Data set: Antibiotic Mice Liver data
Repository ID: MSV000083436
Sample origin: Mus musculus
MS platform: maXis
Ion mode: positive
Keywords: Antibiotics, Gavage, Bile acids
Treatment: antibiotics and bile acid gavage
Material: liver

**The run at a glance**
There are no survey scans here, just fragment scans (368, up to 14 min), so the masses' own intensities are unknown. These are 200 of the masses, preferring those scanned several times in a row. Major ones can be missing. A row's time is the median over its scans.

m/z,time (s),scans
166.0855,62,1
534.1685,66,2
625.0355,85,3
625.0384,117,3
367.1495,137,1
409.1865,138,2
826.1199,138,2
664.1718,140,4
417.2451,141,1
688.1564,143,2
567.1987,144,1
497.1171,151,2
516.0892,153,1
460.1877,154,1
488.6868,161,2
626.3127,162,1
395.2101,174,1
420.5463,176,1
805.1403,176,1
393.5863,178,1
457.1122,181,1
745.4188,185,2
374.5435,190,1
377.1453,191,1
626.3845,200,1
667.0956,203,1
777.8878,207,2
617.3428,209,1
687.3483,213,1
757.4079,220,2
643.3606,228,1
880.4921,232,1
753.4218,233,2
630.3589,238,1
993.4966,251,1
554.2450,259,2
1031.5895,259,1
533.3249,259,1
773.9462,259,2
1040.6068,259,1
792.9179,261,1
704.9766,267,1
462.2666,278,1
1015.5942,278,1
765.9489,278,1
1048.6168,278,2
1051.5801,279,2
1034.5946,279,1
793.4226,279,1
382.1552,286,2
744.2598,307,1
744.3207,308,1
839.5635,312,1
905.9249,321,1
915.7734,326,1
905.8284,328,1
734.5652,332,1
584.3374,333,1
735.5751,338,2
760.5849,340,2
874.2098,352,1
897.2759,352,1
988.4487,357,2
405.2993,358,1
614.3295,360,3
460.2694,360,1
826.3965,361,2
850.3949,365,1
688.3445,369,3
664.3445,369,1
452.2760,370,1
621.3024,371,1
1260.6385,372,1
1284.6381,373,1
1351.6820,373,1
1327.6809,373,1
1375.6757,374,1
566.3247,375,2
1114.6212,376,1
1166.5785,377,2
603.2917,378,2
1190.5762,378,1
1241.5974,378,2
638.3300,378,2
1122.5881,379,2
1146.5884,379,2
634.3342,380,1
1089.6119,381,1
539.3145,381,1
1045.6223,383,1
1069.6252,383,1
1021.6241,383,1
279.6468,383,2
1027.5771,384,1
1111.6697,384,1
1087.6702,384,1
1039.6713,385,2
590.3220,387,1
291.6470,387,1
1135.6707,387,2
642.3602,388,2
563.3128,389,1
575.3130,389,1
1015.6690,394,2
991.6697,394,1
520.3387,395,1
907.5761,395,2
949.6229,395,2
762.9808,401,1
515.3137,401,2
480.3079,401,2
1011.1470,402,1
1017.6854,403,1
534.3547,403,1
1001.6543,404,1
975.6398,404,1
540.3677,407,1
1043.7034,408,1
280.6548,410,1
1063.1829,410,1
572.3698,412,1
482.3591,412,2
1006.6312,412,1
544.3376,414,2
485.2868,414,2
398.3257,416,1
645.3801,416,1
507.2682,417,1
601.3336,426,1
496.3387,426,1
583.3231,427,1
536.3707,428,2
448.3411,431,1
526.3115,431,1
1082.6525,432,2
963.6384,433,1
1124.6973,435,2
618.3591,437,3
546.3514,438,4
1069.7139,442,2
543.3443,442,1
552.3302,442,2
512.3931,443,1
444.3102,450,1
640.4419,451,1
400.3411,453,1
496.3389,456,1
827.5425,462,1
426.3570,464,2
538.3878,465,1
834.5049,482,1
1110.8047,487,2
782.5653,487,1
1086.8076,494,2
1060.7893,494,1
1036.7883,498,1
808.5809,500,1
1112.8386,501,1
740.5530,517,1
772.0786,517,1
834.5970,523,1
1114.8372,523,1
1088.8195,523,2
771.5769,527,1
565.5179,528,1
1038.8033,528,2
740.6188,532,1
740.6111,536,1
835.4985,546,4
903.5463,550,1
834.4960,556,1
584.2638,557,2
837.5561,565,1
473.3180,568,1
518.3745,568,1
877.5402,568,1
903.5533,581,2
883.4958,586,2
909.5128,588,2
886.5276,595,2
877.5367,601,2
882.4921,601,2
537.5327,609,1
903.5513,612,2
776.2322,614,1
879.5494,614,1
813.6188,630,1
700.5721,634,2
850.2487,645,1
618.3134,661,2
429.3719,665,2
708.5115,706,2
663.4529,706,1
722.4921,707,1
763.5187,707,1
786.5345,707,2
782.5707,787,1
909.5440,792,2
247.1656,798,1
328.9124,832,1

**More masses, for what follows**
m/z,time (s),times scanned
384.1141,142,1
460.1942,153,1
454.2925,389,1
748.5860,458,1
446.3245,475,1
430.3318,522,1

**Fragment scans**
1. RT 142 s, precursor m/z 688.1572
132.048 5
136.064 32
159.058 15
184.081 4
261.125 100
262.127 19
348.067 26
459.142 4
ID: C21H35N7O13P2S, seen as [M+H]+; assigned to 3'-Dephosphocoenzyme A, CC(C)(COP(=O)(O)OP(=O)(O)OCC1OC(n2cnc3c(N)ncnc32)C(O)C1O)C(O)C(=O)NCCC(=O)NCCS. Class: Purine nucleotides.
Possible structures for C21H35N7O13P2S [M+H]+ (probability):
3'-Dephosphocoenzyme A, CC(C)(COP(=O)(O)OP(=O)(O)OCC1OC(n2cnc3c(N)ncnc32)C(O)C1O)C(O)C(=O)NCCC(=O)NCCS 97%
other 3%
Peak assignments:
132.048 C5H10NOS+ (piece *CCC(=O)NCCS)
159.058 C6H11N2OS+

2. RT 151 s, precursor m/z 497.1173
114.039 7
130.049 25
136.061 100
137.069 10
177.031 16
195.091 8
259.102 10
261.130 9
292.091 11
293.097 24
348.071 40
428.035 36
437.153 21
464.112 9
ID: Tentatively 2-Amino-3-hydroxy-4-methylbenzoyl-AMP, Cc1ccc(C(=O)OP(=O)(O)OCC2OC(n3cnc4c(N)ncnc43)C(O)C2O)c(N)c1O (C18H21N6O9P, [M+H]+).
Possible structures for C18H21N6O9P [M+H]+ (probability):
2-Amino-3-hydroxy-4-methylbenzoyl-AMP, Cc1ccc(C(=O)OP(=O)(O)OCC2OC(n3cnc4c(N)ncnc43)C(O)C2O)c(N)c1O 57%
other 43%
Peak assignments:
130.049 C5H8NO3+
195.091 C13H11N2+
292.091 C13H14N3O5+

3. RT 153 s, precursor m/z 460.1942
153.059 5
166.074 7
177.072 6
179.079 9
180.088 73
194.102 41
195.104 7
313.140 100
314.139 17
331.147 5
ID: C20H25N7O6, seen as [M+H]+; assigned to 5-methyltetrahydrofolic acid, CN1c2c(nc(N)[nH]c2=O)NCC1CNc1ccc(C(=O)NC(CCC(=O)O)C(=O)O)cc1. Class: Pteridines and derivatives.
Possible structures for C20H25N7O6 [M+H]+ (probability):
5-methyltetrahydrofolic acid, CN1c2c(nc(N)[nH]c2=O)NCC1CNc1ccc(C(=O)NC(CCC(=O)O)C(=O)O)cc1 92%
other 8%
Peak assignments:
180.088 C7H10N5O+ (piece *C1CNc2nc(N)[nH]c(=O)c2N1C)
313.140 C15H17N6O2+ (piece *C(=O)c1ccc(NCC2CNc3nc(N)[nH]c(=O)c3N2C)cc1)
314.139 C19H16N5+

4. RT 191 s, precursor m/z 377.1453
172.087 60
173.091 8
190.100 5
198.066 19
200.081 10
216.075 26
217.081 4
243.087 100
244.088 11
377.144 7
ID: [M+H]+ of C17H20N4O6. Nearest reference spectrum Riboflavin, Cc1cc2nc3c(=O)[nH]c(=O)nc-3n(CC(O)C(O)C(O)CO)c2cc1C; the fit is partial, so an isomer is as likely. (Organoheterocyclic compounds / Pteridines and derivatives).
Peak assignments:
172.087 C10H10N3+
198.066 C11H8N3O+
200.081 C11H10N3O+
216.075 C11H10N3O2+
243.087 C12H11N4O2+
377.144 C17H21N4O6+ (precursor)

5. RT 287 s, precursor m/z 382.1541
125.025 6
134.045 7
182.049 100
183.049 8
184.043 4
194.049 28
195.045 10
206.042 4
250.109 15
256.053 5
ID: Likely CSc1nc(NCC=C(C)C)c2ncn(C3OC(CO)C(O)C3O)c2n1 (C16H23N5O4S, [M+H]+). Class: Purine nucleosides.
Possible structures for C16H23N5O4S [M+H]+ (probability):
CSc1nc(NCC=C(C)C)c2ncn(C3OC(CO)C(O)C3O)c2n1 75%
other 25%
Peak assignments:
134.045 C4H8NO4+
182.049 C6H8N5S+
184.043 C8H10NO2S+
194.049 C7H8N5S+
195.045 C8H9N3OS+•
250.109 C10H20NO4S+
256.053 C13H10N3OS+

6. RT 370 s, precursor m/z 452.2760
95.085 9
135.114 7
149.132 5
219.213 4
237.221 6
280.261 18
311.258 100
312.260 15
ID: LPE 16:1, C21H42NO7P, [M+H]+; lysophosphatidylethanolamine by its class-specific fragments.
Peak assignments:
95.085 C7H11+
149.132 C11H17+
237.221 C16H29O+
280.261 C18H34NO+

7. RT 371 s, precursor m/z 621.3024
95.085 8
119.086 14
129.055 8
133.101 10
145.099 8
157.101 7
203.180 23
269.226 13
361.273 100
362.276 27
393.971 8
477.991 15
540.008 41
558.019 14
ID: A weak lead: LPI 20:4, C29H49O12P, [M+H]+. This scan alone may not settle the call.
Peak assignments:
95.085 C7H11+
119.086 C9H11+
133.101 C10H13+
157.101 C12H13+
269.226 C20H29+
361.273 C23H37O3+

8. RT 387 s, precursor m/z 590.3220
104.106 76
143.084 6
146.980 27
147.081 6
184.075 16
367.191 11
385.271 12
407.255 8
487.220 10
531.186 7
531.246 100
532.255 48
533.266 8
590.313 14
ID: A weak lead: LPC 22:6, C30H50NO7P, [M+Na]+.
Peak assignments:
104.106 C5H14NO+
143.084 C11H11+
147.081 C10H11O+
487.220 C25H37NaO6P+
531.246 C27H41NaO7P+
532.255 C27H42NaO7P+•
590.313 C30H50NNaO7P+ (precursor)

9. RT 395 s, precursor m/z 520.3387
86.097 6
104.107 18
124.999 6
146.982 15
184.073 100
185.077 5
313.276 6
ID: A weak lead: LPC 18:2, C26H50NO7P, [M+H]+.
Peak assignments:
86.097 C5H12N+
104.107 C5H14NO+
124.999 C2H6O4P+

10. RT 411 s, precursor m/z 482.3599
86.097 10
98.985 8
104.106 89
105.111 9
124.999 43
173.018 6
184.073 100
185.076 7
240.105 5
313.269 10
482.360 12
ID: Likely the lipid LPC O-16:0 (C24H52NO6P, [M+H]+).
Peak assignments:
86.097 C5H12N+
104.106 C5H14NO+
124.999 C2H6O4P+
482.360 C24H53NO6P+ (precursor)

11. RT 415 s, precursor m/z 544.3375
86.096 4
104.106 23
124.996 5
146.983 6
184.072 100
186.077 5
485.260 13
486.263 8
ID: Likely the lipid LPC 20:4 (C28H50NO7P, [M+H]+).
Peak assignments:
86.096 C5H12N+
104.106 C5H14NO+
146.983 C4H4O4P+

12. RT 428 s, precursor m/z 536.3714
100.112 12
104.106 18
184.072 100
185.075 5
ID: Fragments are those of a lysophosphatidylcholine. Mass fits LPC 19:1, C27H54NO7P, as [M+H]+.
Peak assignments:
100.112 C6H14N+
104.106 C5H14NO+

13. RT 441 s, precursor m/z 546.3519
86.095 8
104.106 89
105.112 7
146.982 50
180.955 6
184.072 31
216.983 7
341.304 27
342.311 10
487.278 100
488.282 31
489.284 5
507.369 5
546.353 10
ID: Tentative: LPC 18:0 (C26H54NO7P, [M+Na]+). Compound class: lysophosphatidylcholine.
Peak assignments:
104.106 C5H14NO+
146.982 C2H5NaO4P+
341.304 C21H41O3+
487.278 C23H45NaO7P+
546.353 C26H54NNaO7P+ (precursor)

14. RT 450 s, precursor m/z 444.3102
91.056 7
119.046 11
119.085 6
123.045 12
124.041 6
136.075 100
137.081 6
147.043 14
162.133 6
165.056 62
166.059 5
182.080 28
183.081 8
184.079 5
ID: [M+H]+ of FA 18:2 amide of tyrosine, C27H41NO4; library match, given at the level the spectrum supports. Double-bond position and branching are not determined. Compound class: N-acyl amide.
Peak assignments:
119.085 C9H11+
123.045 C7H7O2+
136.075 C8H10NO+
147.043 C9H7O2+
165.056 C12H7N+•
182.080 C9H12NO3+

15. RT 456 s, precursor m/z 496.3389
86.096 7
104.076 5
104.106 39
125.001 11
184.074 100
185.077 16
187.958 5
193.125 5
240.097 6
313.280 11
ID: Lipid: LPC 16:0 (C24H50NO7P, [M+H]+).
Peak assignments:
86.096 C5H12N+
104.106 C5H14NO+

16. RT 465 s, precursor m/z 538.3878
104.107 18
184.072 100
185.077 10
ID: LPC 19:0, C27H56NO7P, [M+H]+; lysophosphatidylcholine by its class-specific fragments.
Peak assignments:
104.107 C5H14NO+

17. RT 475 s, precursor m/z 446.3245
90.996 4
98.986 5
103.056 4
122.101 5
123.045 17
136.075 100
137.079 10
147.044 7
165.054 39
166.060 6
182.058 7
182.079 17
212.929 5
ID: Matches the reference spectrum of FA 18:1 amide of tyrosine: C27H43NO4, ion [M+H]+. Compound class: N-acyl amide.
Peak assignments:
136.075 C8H10NO+
147.044 C9H7O2+
165.054 C9H9O3+

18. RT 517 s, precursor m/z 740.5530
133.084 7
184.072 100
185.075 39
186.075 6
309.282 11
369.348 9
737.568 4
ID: Likely the lipid PC O-34:4 (C42H78NO7P, [M+H]+).

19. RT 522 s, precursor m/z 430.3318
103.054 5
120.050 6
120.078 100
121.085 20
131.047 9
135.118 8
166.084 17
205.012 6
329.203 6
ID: C27H43NO3, seen as [M+H]+: FA 18:1 amide of phenylalanine. Belongs to N-acyl amide.
Peak assignments:
103.054 C8H7+
121.085 C5H13O3+

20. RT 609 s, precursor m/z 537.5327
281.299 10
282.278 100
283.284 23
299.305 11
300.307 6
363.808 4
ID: Tentatively N-[2-(hexadecanoylamino)ethyl]hexadecanamide, CCCCCCCCCCCCCCCC(=O)NCCNC(=O)CCCCCCCCCCCCCCC or a related isomer (C34H68N2O2, [M+H]+). Class: Fatty Acyls.
Peak assignments:
282.278 C18H36NO+
299.305 C18H39N2O+

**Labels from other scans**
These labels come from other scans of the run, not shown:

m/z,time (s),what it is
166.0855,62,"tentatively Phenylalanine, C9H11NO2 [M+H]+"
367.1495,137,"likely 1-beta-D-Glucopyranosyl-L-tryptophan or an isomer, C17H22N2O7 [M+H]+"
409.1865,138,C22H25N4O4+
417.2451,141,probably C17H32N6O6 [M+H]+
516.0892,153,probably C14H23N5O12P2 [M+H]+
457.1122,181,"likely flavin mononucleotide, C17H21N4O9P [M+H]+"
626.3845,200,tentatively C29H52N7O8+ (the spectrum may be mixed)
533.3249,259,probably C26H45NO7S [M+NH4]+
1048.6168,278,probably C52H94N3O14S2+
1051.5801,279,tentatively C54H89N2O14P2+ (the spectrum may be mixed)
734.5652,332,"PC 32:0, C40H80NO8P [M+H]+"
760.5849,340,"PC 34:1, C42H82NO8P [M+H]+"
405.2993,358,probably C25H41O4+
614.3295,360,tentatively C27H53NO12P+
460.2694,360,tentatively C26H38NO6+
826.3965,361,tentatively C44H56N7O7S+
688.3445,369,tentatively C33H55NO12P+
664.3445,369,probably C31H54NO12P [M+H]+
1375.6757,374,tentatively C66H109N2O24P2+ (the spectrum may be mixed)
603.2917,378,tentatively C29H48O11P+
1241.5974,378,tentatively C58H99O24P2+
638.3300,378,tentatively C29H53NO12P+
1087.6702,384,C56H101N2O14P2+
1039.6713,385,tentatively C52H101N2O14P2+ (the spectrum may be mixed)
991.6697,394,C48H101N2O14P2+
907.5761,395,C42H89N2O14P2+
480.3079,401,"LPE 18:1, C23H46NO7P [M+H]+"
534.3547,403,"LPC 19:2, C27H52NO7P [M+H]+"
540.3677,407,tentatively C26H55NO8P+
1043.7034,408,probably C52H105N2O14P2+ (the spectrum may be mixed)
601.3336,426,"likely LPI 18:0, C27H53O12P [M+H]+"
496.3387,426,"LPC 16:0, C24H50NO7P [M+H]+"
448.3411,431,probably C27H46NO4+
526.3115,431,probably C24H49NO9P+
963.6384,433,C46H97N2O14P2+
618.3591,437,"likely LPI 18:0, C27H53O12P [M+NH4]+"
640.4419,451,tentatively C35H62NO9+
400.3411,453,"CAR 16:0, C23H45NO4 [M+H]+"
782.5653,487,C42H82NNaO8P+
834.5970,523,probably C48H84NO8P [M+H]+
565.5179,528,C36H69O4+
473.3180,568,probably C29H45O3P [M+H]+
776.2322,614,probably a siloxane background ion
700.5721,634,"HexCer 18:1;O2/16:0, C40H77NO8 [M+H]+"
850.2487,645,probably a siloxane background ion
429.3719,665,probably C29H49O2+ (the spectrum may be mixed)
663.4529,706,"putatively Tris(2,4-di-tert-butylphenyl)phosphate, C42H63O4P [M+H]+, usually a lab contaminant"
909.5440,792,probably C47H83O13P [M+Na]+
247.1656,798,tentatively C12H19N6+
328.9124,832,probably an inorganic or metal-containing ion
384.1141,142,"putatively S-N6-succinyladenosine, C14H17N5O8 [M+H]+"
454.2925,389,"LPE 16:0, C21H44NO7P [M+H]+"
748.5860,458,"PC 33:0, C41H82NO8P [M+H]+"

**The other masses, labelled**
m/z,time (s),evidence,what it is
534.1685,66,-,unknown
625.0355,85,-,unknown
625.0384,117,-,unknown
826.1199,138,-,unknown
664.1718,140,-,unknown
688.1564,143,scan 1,"3'-Dephosphocoenzyme A, C21H35N7O13P2S [M+H]+"
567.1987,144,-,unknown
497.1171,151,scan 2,"tentatively 2-Amino-3-hydroxy-4-methylbenzoyl-AMP, C18H21N6O9P [M+H]+"
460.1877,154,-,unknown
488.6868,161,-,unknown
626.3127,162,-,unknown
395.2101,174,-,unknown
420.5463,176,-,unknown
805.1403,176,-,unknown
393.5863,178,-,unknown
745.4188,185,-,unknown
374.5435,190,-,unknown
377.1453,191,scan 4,"tentatively Riboflavin or an isomer, C17H20N4O6 [M+H]+"
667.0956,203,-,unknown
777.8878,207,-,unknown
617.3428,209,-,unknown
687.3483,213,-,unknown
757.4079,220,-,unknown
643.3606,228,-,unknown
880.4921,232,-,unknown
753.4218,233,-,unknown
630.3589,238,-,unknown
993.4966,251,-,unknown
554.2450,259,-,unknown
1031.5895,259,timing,probably [2M+H]+ of the molecule that gives 533.3249 (C26H45NO7S)
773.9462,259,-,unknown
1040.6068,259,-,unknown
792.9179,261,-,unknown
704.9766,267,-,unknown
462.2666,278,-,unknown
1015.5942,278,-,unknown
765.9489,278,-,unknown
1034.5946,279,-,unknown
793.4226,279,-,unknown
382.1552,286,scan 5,"likely CSc1nc(NCC=C(C)C)c2ncn(C3OC(CO)C(O)C3O)c2n1, C16H23N5O4S [M+H]+"
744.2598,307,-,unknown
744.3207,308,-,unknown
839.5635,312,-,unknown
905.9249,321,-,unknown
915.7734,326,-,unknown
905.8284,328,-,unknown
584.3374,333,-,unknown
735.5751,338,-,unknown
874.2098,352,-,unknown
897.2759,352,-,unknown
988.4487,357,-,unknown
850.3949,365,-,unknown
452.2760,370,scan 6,"LPE 16:1, C21H42NO7P [M+H]+"
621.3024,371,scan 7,"tentatively LPI 20:4, C29H49O12P [M+H]+"
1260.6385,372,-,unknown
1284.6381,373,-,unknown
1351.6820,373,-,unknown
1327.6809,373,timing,probably [2M+H]+ of the molecule that gives 664.3445 (C31H54NO12P)
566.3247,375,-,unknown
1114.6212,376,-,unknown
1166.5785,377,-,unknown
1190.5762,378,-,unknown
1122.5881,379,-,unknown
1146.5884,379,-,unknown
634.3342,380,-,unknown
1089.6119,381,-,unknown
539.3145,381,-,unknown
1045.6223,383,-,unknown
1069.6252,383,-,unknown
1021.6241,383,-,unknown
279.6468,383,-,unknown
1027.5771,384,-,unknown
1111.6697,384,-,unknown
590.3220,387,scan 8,"tentatively LPC 22:6, C30H50NO7P [M+Na]+"
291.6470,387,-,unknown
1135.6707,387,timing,probably [2M+H]+ of the molecule that gives 590.3220 (tentatively LPC 22:6)
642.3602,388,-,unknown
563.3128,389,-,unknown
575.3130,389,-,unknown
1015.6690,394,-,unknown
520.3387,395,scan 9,"tentatively LPC 18:2, C26H50NO7P [M+H]+"
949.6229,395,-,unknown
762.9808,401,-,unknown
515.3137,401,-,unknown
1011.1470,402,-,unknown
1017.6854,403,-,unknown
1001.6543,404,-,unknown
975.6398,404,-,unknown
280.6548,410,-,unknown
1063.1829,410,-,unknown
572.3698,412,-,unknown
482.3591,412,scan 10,"likely LPC O-16:0, C24H52NO6P [M+H]+"
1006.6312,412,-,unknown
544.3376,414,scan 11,"likely LPC 20:4, C28H50NO7P [M+H]+"
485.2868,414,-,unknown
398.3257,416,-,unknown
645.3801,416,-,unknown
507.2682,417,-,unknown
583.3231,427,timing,probably [M+H-H2O]+ of the molecule that gives 601.3336 (likely LPI 18:0)
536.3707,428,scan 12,"LPC 19:1, C27H54NO7P [M+H]+"
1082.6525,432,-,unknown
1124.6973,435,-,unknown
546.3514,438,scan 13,"tentatively LPC 18:0 or an isomer, C26H54NO7P [M+Na]+"
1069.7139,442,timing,probably [2M+Na]+ of the molecule that gives 546.3514 (tentatively LPC 18:0 or an isomer)
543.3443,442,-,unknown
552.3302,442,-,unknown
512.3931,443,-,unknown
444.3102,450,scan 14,"putatively FA 18:2 amide of tyrosine, C27H41NO4 [M+H]+"
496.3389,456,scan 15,"LPC 16:0, C24H50NO7P [M+H]+"
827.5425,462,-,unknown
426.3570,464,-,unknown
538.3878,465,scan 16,"LPC 19:0, C27H56NO7P [M+H]+"
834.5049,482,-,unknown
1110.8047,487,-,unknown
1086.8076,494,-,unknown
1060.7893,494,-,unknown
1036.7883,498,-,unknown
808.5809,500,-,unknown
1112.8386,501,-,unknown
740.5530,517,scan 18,"likely PC O-34:4, C42H78NO7P [M+H]+"
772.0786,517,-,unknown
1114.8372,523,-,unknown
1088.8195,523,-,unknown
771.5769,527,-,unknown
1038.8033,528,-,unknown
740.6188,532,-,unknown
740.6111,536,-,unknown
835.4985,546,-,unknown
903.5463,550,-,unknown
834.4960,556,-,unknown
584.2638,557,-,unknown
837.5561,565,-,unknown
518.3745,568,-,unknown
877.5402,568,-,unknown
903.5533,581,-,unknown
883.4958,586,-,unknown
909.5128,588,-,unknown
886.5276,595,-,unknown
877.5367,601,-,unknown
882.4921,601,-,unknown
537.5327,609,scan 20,"tentatively N-[2-(hexadecanoylamino)ethyl]hexadecanamide or an isomer, C34H68N2O2 [M+H]+, usually a lab contaminant"
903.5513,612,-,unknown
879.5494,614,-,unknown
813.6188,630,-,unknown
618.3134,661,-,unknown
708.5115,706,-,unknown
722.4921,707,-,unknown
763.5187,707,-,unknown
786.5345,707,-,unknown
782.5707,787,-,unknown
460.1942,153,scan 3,"5-methyltetrahydrofolic acid, C20H25N7O6 [M+H]+"
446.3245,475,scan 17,"putatively FA 18:1 amide of tyrosine, C27H43NO4 [M+H]+"
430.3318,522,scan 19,"putatively FA 18:1 amide of phenylalanine, C27H43NO3 [M+H]+"

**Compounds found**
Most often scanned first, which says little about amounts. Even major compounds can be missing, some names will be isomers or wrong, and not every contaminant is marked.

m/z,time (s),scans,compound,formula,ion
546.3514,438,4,tentatively LPC 18:0 or an isomer,C26H54NO7P,[M+Na]+
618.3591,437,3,likely LPI 18:0,C27H53O12P,[M+NH4]+
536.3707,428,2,LPC 19:1,C27H54NO7P,[M+H]+
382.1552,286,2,likely CSc1nc(NCC=C(C)C)c2ncn(C3OC(CO)C(O)C3O)c2n1,C16H23N5O4S,[M+H]+
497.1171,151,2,tentatively 2-Amino-3-hydroxy-4-methylbenzoyl-AMP,C18H21N6O9P,[M+H]+
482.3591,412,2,likely LPC O-16:0,C24H52NO6P,[M+H]+
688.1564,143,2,3'-Dephosphocoenzyme A,C21H35N7O13P2S,[M+H]+
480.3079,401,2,LPE 18:1,C23H46NO7P,[M+H]+
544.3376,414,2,likely LPC 20:4,C28H50NO7P,[M+H]+
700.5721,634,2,HexCer 18:1;O2/16:0,C40H77NO8,[M+H]+
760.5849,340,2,PC 34:1,C42H82NO8P,[M+H]+
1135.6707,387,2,tentatively LPC 22:6,C30H50NO7P,probably [2M+H]+
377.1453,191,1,tentatively Riboflavin or an isomer,C17H20N4O6,[M+H]+
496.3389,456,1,LPC 16:0,C24H50NO7P,[M+H]+
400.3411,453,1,CAR 16:0,C23H45NO4,[M+H]+
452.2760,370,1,LPE 16:1,C21H42NO7P,[M+H]+
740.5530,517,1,likely PC O-34:4,C42H78NO7P,[M+H]+
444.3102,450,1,putatively FA 18:2 amide of tyrosine,C27H41NO4,[M+H]+
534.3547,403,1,LPC 19:2,C27H52NO7P,[M+H]+
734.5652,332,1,PC 32:0,C40H80NO8P,[M+H]+
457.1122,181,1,likely flavin mononucleotide,C17H21N4O9P,[M+H]+
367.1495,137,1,likely 1-beta-D-Glucopyranosyl-L-tryptophan or an isomer,C17H22N2O7,[M+H]+
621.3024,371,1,tentatively LPI 20:4,C29H49O12P,[M+H]+
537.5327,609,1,"tentatively N-[2-(hexadecanoylamino)ethyl]hexadecanamide or an isomer, usually a lab contaminant",C34H68N2O2,[M+H]+
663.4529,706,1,"putatively Tris(2,4-di-tert-butylphenyl)phosphate, usually a lab contaminant",C42H63O4P,[M+H]+
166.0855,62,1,tentatively Phenylalanine,C9H11NO2,[M+H]+
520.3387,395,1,tentatively LPC 18:2,C26H50NO7P,[M+H]+
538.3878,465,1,LPC 19:0,C27H56NO7P,[M+H]+
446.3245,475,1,putatively FA 18:1 amide of tyrosine,C27H43NO4,[M+H]+
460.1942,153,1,5-methyltetrahydrofolic acid,C20H25N7O6,[M+H]+
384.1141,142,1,putatively S-N6-succinyladenosine,C14H17N5O8,[M+H]+
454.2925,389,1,LPE 16:0,C21H44NO7P,[M+H]+
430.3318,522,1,putatively FA 18:1 amide of phenylalanine,C27H43NO3,[M+H]+
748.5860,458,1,PC 33:0,C41H82NO8P,[M+H]+